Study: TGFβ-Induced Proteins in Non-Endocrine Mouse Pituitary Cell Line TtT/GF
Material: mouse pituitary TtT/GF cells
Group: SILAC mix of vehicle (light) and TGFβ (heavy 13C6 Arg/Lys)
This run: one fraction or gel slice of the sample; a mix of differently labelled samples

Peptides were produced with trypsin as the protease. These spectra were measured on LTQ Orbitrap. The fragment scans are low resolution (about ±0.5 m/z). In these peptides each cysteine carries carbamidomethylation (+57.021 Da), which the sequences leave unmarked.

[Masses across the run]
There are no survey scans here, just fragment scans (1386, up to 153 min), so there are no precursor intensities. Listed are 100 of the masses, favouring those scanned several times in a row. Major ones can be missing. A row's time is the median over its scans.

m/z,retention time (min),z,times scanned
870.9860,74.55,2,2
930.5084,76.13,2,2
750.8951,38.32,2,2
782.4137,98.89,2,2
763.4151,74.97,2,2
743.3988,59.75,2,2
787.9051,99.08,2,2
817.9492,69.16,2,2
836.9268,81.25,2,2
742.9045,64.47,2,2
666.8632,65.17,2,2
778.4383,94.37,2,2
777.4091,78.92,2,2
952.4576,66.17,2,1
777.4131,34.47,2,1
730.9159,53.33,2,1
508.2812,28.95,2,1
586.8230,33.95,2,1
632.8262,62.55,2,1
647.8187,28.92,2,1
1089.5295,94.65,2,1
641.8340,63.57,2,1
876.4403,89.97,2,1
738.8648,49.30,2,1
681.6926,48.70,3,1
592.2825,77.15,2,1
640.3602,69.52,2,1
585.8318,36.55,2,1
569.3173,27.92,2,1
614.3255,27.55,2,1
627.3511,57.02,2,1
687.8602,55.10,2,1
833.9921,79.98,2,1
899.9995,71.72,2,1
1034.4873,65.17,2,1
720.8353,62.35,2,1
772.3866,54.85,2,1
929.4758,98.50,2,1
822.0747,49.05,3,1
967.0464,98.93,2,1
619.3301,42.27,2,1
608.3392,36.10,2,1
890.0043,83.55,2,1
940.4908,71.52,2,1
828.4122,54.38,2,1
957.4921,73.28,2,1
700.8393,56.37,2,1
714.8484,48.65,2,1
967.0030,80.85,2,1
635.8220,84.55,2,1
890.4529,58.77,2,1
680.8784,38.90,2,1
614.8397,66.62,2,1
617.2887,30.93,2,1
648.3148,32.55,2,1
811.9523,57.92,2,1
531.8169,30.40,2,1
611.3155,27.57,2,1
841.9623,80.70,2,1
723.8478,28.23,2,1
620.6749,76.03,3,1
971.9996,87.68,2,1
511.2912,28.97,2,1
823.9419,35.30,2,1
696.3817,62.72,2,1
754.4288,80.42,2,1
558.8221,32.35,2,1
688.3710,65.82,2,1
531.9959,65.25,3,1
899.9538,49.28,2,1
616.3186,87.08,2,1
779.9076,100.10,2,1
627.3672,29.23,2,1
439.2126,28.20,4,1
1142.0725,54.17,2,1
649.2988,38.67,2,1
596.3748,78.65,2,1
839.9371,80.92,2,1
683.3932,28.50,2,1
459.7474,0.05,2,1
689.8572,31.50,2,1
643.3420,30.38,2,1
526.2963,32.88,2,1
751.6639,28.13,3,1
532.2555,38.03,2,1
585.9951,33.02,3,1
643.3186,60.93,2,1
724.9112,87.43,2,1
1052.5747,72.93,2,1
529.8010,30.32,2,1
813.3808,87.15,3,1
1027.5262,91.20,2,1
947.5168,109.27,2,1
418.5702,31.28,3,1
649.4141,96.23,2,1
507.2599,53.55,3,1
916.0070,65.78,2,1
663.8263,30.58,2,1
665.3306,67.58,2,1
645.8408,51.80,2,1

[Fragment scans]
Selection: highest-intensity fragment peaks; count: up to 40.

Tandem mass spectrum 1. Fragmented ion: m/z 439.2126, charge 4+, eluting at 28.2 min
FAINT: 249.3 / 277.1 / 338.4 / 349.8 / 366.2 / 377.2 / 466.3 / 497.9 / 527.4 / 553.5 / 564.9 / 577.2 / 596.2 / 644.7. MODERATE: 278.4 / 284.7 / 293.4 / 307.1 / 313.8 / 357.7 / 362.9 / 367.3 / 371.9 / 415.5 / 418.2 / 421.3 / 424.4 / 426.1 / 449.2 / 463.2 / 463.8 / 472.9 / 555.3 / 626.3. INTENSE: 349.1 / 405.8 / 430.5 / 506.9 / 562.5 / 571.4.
Peptide candidates:
#1 KHEAFESDLAAHQDR (99%)
Source protein: Alpha-actinin-1 (Actn1, Q7TPR4) (or a close relative)
Fragment matches: 307.1 (b5 2+), 313.8 (y5 2+), 349.1 (y6 2+), 367.3 (a3), 371.9 (b6 2+), 405.8 (y7 2+), 418.2 (y3), 430.5 (y11 3+), 449.2 (b4-NH3), 463.2 (y8 2+), 466.3 (b4), 472.9 (b8 2+), 506.9 (y9 2+), 555.3 (y4), 562.5 (y10-H2O 2+), 564.9 (b10 2+), 571.4 (y10 2+), 626.3 (y5)

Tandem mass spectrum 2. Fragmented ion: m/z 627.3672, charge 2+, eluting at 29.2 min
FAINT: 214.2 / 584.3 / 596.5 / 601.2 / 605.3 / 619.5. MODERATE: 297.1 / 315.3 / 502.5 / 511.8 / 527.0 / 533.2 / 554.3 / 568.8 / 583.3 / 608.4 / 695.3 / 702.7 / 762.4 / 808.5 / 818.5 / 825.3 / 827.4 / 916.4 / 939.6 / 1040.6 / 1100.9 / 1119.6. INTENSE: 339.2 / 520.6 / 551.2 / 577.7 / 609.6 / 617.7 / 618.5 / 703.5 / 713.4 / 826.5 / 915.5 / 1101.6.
Peptide candidates:
#1 VNTLIR[+6.0201]PDGEK[+6.0201] (99%)
Source protein: Large ribosomal subunit protein uL23 (Rpl23a, P62751)
Fragment matches: 214.2 (b2), 297.1 (b3-H2O), 315.3 (b3), 339.2 (y3), 511.8 (y9-H2O 2+), 520.6 (y9 2+), 533.2 (y5-H2O), 551.2 (y5), 568.8 (y10-H2O 2+), 577.7 (y10 2+), 618.5 (parent-H2O 2+), 695.3 (y6-H2O), 703.5 (b6), 713.4 (y6), 808.5 (y7-H2O), 826.5 (y7), 827.4 (y7 13C), 915.5 (b8), 916.4 (b8 13C), 939.6 (y8), 1040.6 (y9), 1101.6 (b10)

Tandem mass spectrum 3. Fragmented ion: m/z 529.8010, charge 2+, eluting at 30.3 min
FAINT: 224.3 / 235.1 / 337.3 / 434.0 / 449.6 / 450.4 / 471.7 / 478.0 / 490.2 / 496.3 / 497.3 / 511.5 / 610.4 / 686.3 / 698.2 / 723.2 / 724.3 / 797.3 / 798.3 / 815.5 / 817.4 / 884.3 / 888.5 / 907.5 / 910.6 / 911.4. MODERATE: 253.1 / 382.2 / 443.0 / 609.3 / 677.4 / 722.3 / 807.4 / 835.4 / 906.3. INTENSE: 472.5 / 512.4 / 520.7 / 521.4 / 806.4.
Peptide candidates:
#1 DHENIIIAK[+6.0201] (99%)
Source protein: Protein disulfide-isomerase (P4hb, P09103)
Fragment matches: 224.3 (y2), 235.1 (b2-H2O), 253.1 (b2), 337.3 (y3), 382.2 (b3), 450.4 (y4), 472.5 (y8 2+), 478.0 (b4-H2O), 496.3 (b4), 497.3 (b4 13C), 520.7 (parent-H2O 2+), 609.3 (b5), 677.4 (y6), 722.3 (b6), 723.2 (b6 13C), 806.4 (y7), 807.4 (y7 13C), 817.4 (b7-H2O), 835.4 (b7), 888.5 (b8-H2O), 906.3 (b8), 907.5 (b8 13C)

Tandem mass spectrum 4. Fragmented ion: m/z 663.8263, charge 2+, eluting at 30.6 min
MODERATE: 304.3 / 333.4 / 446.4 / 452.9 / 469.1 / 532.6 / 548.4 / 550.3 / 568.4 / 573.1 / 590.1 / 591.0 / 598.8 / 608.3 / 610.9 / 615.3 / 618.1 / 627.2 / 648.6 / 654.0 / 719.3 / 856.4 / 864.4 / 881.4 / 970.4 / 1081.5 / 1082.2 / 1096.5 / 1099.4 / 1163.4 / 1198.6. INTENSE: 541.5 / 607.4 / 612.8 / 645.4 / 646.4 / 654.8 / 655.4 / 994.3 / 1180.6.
Peptide candidates:
#1 LNENHSGELWK (99%)
Source protein: Scaffold protein ILK (Ilk, O55222)
Fragment matches: 333.4 (y2), 446.4 (y3), 541.5 (y9-H2O 2+), 550.3 (y9 2+), 590.1 (b5-H2O), 607.4 (y10 2+), 615.3 (y5-NH3), 654.8 (parent-H2O 2+), 719.3 (y6), 856.4 (y7), 864.4 (b8-NH3), 881.4 (b8), 970.4 (y8), 994.3 (b9), 1081.5 (y9-H2O), 1099.4 (y9), 1163.4 (b10-NH3), 1180.6 (b10)

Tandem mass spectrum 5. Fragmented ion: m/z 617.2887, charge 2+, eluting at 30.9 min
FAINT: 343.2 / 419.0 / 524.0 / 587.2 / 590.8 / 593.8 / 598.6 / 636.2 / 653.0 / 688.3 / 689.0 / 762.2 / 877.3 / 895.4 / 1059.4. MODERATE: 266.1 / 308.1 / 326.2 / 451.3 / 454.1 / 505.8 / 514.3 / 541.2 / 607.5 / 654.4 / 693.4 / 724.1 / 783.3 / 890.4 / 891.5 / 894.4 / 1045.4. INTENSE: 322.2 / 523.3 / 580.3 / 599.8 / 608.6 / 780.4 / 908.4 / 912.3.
Peptide candidates:
#1 GMHQSIEEFR (99%)
Source protein: Plectin (Plec, Q9QXS1)
Fragment matches: 308.1 (b3-H2O), 322.2 (y2), 326.2 (b3), 451.3 (y3), 454.1 (b4), 514.3 (y8-H2O 2+), 523.3 (y8 2+), 541.2 (b5), 580.3 (y4), 608.6 (parent-H2O 2+), 636.2 (b6-H2O), 654.4 (b6), 693.4 (y5), 780.4 (y6), 783.3 (b7), 890.4 (y7-H2O), 891.5 (y7-NH3), 894.4 (b8-H2O), 908.4 (y7), 912.3 (b8), 1045.4 (y8), 1059.4 (b9)

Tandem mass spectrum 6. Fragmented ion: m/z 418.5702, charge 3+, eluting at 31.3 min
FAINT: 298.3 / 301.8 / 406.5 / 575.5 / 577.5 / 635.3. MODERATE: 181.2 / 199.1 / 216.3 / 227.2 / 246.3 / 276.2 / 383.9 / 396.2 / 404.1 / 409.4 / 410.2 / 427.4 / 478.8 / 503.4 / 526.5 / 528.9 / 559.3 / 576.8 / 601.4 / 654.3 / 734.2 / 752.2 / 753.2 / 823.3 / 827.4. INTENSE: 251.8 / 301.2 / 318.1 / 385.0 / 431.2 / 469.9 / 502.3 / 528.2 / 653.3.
Peptide candidates:
#1 TPVEPEVAIHR[+6.0201] (99%)
Source protein: Small ribosomal subunit protein uS10 (Rps20, P60867)
Fragment matches: 181.2 (y1), 199.1 (b2), 216.3 (y3 2+), 251.8 (y4 2+), 301.2 (y5 2+), 318.1 (y2), 385.0 (y10 3+), 431.2 (y3), 469.9 (y8-H2O 2+), 478.8 (y8 2+), 502.3 (y4), 503.4 (y4 13C), 528.2 (y9 2+), 576.8 (y10 2+), 601.4 (y5), 635.3 (b6-H2O), 653.3 (b6), 654.3 (b6 13C), 752.2 (b7), 753.2 (b7 13C), 823.3 (b8), 827.4 (y7)

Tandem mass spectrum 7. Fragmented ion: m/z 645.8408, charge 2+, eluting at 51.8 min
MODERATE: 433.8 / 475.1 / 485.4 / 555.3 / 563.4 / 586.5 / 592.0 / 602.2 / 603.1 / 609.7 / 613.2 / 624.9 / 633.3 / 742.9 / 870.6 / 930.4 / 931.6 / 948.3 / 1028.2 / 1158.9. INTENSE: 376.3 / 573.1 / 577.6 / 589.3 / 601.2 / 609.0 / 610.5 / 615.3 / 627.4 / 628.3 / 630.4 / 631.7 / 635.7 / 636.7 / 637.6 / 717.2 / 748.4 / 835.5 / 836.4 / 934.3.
Peptide candidates:
#1 LGGEVSCLVAGTK (99%)
Source protein: Electron transfer flavoprotein subunit alpha, mitochondrial (Etfa, Q99LC5)
Fragment matches: 376.3 (y4), 475.1 (y5), 589.3 (y12 2+), 636.7 (parent-H2O 2+), 748.4 (y7), 835.5 (y8), 836.4 (y8 13C), 934.3 (y9)

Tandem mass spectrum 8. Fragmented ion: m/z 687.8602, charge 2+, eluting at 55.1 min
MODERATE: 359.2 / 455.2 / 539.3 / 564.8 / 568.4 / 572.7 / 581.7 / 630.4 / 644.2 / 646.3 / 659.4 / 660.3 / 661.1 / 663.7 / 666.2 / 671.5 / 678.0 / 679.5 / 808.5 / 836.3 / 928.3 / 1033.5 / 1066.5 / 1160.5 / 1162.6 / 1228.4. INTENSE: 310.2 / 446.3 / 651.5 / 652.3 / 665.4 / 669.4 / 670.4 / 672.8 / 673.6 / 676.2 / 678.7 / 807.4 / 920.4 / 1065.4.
Peptide candidates:
#1 LVELLMHNDYK (99%)
Source protein: Importin subunit alpha-5 (Kpna1, Q60960) (or a close relative)
Fragment matches: 310.2 (y2), 455.2 (b4), 539.3 (y4), 568.4 (b5), 581.7 (y9 2+), 676.2 (y5), 678.7 (parent-H2O 2+), 807.4 (y6), 836.3 (b7), 920.4 (y7), 1033.5 (y8), 1065.4 (b9), 1066.5 (b9 13C), 1162.6 (y9), 1228.4 (b10)

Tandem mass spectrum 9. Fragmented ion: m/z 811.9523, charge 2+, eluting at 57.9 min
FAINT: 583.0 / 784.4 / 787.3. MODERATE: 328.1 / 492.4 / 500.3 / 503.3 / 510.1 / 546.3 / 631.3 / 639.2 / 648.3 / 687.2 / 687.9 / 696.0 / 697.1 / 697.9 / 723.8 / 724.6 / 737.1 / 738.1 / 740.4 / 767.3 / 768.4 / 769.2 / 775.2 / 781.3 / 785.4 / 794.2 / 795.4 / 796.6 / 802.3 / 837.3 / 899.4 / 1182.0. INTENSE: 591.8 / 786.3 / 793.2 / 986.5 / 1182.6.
Peptide candidates:
#1 VEVLPVSLPGEHGQR[+6.0201] (99%)
Source protein: Fibronectin (Fn1, P11276)
Fragment matches: 328.1 (b3), 503.3 (y4), 591.8 (y11 2+), 648.3 (y12 2+), 697.9 (y13 2+), 724.6 (b7), 768.4 (y7-H2O), 786.3 (y7), 787.3 (y7 13C), 837.3 (b8), 899.4 (y8), 986.5 (y9), 1182.6 (y11)

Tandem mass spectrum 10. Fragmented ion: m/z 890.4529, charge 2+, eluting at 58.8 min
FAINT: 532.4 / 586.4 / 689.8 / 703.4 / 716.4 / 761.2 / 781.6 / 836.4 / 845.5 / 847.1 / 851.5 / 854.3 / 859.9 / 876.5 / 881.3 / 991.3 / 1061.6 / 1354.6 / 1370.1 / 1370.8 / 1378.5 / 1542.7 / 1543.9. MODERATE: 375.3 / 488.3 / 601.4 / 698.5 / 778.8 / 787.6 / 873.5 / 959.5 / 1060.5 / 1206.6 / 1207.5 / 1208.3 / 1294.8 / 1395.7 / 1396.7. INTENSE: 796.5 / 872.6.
Peptide candidates:
#1 STPVTSFTNEDLLHGR[+6.0201] (99%)
Source protein: Chondroitin sulfate proteoglycan 4 (Cspg4, Q8VHY0)
Fragment matches: 375.3 (y3), 488.3 (y4), 601.4 (y5), 698.5 (y12 2+), 716.4 (y6), 787.6 (y14-H2O 2+), 796.5 (y14 2+), 845.5 (y7), 847.1 (y15 2+), 959.5 (y8), 1060.5 (y9), 1061.6 (y9 13C), 1207.5 (y10), 1294.8 (y11), 1395.7 (y12), 1396.7 (y12 13C), 1542.7 (b14)

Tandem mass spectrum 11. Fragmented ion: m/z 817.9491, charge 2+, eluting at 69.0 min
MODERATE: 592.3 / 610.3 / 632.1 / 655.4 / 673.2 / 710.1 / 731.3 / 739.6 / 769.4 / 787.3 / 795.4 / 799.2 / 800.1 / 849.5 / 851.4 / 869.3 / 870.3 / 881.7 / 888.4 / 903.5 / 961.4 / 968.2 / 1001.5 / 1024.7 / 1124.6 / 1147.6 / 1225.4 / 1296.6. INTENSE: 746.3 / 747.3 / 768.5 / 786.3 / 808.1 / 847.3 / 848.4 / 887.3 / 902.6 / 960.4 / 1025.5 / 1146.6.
Peptide candidates:
#1 APAVATVGSICDLNLK[+6.0201] (90%)
Source protein: Filamin-B (Flnb, Q80X90)
Fragment matches: 592.3 (b7-H2O), 610.3 (b7), 768.5 (y6), 769.4 (y6 13C), 968.2 (y8), 1025.5 (y9), 1124.6 (y10), 1225.4 (y11), 1296.6 (y12)

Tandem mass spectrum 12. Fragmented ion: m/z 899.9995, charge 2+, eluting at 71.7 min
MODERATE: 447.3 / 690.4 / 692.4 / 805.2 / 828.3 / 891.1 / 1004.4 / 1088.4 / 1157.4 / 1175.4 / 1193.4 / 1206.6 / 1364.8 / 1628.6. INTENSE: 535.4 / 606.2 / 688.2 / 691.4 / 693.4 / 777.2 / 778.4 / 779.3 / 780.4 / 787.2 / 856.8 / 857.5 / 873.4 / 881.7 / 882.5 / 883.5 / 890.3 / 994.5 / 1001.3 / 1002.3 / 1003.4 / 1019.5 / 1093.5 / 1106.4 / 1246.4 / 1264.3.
Peptide candidates:
#1 YEAAGTLVTLSSAPTAIK[+6.0201] (99%)
Source protein: Coatomer subunit beta (Copb1, Q9JIF7)
Fragment matches: 447.3 (y9 2+), 535.4 (y5), 606.2 (y6), 688.2 (b7-H2O), 693.4 (y7), 780.4 (y8), 787.2 (b8-H2O), 805.2 (b8), 994.5 (y10), 1019.5 (b10), 1088.4 (b11-H2O), 1093.5 (y11), 1106.4 (b11), 1175.4 (b12-H2O), 1193.4 (b12), 1206.6 (y12), 1364.8 (y14), 1628.6 (b17-H2O)

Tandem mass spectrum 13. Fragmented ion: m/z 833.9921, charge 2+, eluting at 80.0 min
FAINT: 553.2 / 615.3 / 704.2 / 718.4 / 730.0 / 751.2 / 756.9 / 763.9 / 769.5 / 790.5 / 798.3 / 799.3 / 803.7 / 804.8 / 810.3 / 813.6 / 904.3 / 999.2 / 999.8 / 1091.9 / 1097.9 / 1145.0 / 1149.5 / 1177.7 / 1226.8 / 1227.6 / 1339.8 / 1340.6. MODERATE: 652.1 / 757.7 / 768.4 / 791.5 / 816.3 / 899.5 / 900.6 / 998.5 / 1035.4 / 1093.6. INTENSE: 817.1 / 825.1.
Peptide candidates:
#1 QAQIEVVPSASALIIK (90%)
Source protein: Large ribosomal subunit protein uL11 (Rpl12, P35979)
Fragment matches: 553.2 (b5-NH3), 768.4 (b7), 769.5 (b7 13C), 825.1 (parent-H2O 2+), 899.5 (y9), 900.6 (y9 13C), 998.5 (y10), 1093.6 (b11-NH3), 1226.8 (y12), 1227.6 (y12 13C), 1339.8 (y13), 1340.6 (y13 13C)

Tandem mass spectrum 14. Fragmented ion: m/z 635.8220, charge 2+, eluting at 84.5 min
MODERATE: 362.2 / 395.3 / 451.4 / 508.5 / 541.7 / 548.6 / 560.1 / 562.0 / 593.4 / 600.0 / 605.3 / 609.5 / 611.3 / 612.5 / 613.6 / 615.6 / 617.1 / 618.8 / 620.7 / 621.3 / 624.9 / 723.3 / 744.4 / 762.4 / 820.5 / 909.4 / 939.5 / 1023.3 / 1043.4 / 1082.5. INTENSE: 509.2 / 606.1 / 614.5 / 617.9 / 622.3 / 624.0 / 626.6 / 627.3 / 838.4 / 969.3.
Peptide candidates:
#1 STLMDTLFNTK (99%)
Source protein: Septin-11 (Septin11, Q8C1B7) (or a close relative)
Fragment matches: 362.2 (y3), 509.2 (y4), 541.7 (y9 2+), 605.3 (y5-NH3), 621.3 (a6), 622.3 (y5), 626.6 (parent-H2O 2+), 723.3 (y6), 744.4 (b7-H2O), 762.4 (b7), 838.4 (y7), 909.4 (b8), 969.3 (y8), 1023.3 (b9), 1082.5 (y9)

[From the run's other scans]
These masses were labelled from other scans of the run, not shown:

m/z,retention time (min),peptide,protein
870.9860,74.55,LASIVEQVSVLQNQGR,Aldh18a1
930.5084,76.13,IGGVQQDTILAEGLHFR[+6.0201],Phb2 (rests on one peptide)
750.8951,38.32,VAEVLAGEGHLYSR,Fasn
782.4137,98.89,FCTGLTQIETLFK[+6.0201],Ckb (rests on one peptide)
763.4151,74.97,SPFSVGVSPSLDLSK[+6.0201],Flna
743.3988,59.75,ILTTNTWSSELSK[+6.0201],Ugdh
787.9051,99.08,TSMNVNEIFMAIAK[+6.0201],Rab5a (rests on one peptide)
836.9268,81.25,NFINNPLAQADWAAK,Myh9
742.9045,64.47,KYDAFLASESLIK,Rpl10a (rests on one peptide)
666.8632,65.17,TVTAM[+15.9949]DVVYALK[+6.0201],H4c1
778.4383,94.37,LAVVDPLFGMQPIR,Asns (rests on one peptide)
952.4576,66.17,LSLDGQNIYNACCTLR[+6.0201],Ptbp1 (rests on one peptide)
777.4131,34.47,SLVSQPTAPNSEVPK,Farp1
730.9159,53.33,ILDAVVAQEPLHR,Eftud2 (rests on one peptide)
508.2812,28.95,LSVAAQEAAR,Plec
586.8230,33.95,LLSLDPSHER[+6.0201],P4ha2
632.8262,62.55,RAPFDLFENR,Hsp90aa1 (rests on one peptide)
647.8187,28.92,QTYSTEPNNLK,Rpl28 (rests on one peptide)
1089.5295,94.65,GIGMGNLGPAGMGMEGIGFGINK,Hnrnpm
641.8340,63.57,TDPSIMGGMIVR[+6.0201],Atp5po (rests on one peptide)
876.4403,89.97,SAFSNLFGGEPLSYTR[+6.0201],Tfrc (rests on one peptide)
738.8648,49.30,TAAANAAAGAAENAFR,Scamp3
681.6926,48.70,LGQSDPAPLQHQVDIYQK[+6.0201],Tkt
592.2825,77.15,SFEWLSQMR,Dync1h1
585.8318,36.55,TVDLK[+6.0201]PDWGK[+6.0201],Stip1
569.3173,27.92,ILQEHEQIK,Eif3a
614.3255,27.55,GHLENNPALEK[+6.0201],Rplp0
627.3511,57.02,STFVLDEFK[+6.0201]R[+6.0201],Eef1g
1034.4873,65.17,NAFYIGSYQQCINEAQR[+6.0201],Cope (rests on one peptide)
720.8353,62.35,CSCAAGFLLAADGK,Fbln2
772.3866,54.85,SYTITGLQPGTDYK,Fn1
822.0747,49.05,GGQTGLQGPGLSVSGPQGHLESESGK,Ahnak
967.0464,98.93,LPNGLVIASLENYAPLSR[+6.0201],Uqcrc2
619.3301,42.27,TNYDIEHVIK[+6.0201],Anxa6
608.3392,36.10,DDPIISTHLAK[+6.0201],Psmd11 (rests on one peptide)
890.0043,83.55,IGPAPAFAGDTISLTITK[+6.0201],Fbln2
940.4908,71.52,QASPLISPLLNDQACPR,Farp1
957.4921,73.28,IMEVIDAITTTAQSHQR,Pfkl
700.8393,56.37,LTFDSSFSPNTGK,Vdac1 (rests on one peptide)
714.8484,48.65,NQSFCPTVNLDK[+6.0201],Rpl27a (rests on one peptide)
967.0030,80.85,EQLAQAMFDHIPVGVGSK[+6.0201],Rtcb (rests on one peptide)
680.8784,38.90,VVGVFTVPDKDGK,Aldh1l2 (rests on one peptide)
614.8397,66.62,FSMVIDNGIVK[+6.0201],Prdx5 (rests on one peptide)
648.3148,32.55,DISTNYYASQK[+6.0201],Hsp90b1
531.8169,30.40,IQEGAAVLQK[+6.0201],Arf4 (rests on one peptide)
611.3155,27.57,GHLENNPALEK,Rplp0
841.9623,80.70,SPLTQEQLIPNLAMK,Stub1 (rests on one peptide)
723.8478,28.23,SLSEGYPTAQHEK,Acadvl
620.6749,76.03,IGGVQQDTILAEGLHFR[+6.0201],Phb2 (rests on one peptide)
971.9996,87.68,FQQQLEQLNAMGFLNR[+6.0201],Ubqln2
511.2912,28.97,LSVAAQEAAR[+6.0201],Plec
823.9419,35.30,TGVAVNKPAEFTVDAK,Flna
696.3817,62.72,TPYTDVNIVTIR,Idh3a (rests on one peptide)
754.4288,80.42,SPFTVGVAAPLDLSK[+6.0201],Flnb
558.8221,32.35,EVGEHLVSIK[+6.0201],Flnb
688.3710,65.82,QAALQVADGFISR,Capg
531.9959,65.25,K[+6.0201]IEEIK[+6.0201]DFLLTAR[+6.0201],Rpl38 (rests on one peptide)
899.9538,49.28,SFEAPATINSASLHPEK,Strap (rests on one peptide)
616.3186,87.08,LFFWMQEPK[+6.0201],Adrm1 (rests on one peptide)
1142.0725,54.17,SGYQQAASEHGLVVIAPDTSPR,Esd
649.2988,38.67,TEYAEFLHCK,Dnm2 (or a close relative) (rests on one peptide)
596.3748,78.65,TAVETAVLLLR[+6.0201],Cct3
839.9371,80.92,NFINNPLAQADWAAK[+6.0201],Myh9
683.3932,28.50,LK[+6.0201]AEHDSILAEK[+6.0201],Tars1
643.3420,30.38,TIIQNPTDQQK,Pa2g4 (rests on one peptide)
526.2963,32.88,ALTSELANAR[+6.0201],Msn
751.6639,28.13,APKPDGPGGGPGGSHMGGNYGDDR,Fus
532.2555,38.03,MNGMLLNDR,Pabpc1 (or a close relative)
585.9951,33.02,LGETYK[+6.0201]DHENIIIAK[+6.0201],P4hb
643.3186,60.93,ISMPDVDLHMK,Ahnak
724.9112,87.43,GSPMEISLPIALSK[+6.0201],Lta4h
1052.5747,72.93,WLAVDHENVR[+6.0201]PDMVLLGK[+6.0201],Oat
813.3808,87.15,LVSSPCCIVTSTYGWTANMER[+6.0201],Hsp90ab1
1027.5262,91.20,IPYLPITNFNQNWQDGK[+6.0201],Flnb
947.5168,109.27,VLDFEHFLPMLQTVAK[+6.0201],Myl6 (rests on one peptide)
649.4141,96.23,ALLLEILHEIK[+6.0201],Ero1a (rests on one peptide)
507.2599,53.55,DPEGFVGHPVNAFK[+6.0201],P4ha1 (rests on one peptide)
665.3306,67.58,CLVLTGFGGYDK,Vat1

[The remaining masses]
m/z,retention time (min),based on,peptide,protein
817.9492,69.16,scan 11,APAVATVGSICDLNLK[+6.0201],Flnb
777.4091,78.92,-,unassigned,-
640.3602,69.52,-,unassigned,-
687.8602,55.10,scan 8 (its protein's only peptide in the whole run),LVELLMHNDYK,Kpna1 (or a close relative) (rests on one peptide)
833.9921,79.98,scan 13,QAQIEVVPSASALIIK,Rpl12
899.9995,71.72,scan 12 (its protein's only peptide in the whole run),YEAAGTLVTLSSAPTAIK[+6.0201],Copb1 (rests on one peptide)
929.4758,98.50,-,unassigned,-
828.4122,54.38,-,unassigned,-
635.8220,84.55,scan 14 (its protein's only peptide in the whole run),STLMDTLFNTK,Septin11 (or a close relative) (rests on one peptide)
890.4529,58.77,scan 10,STPVTSFTNEDLLHGR[+6.0201],Cspg4
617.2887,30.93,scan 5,GMHQSIEEFR,Plec
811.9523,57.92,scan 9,VEVLPVSLPGEHGQR[+6.0201],Fn1
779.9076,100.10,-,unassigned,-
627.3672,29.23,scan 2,VNTLIR[+6.0201]PDGEK[+6.0201],Rpl23a
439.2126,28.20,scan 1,KHEAFESDLAAHQDR,Actn1 (or a close relative)
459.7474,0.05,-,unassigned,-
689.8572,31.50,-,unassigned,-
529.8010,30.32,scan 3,DHENIIIAK[+6.0201],P4hb
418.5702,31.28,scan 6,TPVEPEVAIHR[+6.0201],Rps20
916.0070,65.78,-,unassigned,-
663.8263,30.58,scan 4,LNENHSGELWK,Ilk
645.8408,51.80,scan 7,LGGEVSCLVAGTK,Etfa

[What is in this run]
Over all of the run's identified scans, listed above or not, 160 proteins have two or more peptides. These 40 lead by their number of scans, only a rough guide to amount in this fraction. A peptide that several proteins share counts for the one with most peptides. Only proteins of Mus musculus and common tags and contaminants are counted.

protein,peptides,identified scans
"Plectin (Plec, Q9QXS1)",28,45
"Fibronectin (Fn1, P11276)",13,19
"Filamin-B (Flnb, Q80X90)",12,19
"Filamin-A (Flna, Q8BTM8)",12,18
"Histone H4 (H4c1, P62806)",2,16
"Heat shock protein HSP 90-beta (Hsp90ab1, P11499)",4,15
"Vinculin (Vcl, Q64727)",8,13
"Tubulin alpha-1A chain (Tuba1a, P68369) (or a close relative)",5,13
"Tubulin beta-2A chain (Tubb2a, Q7TMM9)",7,12
"Phosphoglycerate kinase 1 (Pgk1, P09411)",5,12
"ATP synthase F(1) complex catalytic subunit beta, mitochondrial (Atp5f1b, P56480)",5,11
"Clathrin heavy chain 1 (Cltc, Q68FD5)",4,11
"Talin-1 (Tln1, P26039)",6,9
"AHNAK nucleoprotein (Ahnak, E9Q616)",6,9
"Elongation factor 2 (Eef2, P58252)",5,8
"Protein disulfide-isomerase (P4hb, P09103)",5,8
"Cytoplasmic dynein 1 heavy chain 1 (Dync1h1, Q9JHU4)",6,7
"T-complex protein 1 subunit gamma (Cct3, P80318)",5,7
"Prelamin-A/C (Lmna, P48678)",4,7
"Large ribosomal subunit protein uL4 (Rpl4, Q9D8E6)",4,7
"Collagen alpha-1(I) chain (Col1a1, P11087)",4,7
"Cytoskeleton-associated protein 4 (Ckap4, Q8BMK4)",3,7
"Moesin (Msn, P26041)",5,6
"Fibulin-2 (Fbln2, P37889)",4,6
"Elongation factor 1-delta (Eef1d, P57776)",4,6
"Ubiquilin-2 (Ubqln2, Q9QZM0)",4,6
"Serpin H1 (Serpinh1, P19324)",4,6
"Threonine--tRNA ligase 1, cytoplasmic (Tars1, Q9D0R2)",4,6
"Triosephosphate isomerase (Tpi1, P17751)",4,6
"Chondroitin sulfate proteoglycan 4 (Cspg4, Q8VHY0)",4,6
"Actin, cytoplasmic 2 (Actg1, P63260) (or a close relative)",3,6
"ATP-dependent 6-phosphofructokinase, liver type (Pfkl, P12382)",3,6
"Alpha-actinin-1 (Actn1, Q7TPR4) (or a close relative)",3,6
"Endoplasmic reticulum chaperone BiP (Hspa5, P20029)",3,6
"Myosin-9 (Myh9, Q8VDD5)",3,6
"Fructose-bisphosphate aldolase A (Aldoa, P05064)",2,6
"Prolow-density lipoprotein receptor-related protein 1 (Lrp1, Q91ZX7)",4,5
"Endoplasmin (Hsp90b1, P08113)",4,5
"Delta-1-pyrroline-5-carboxylate synthase (Aldh18a1, Q9Z110)",4,5
"Aconitate hydratase, mitochondrial (Aco2, Q99KI0)",3,5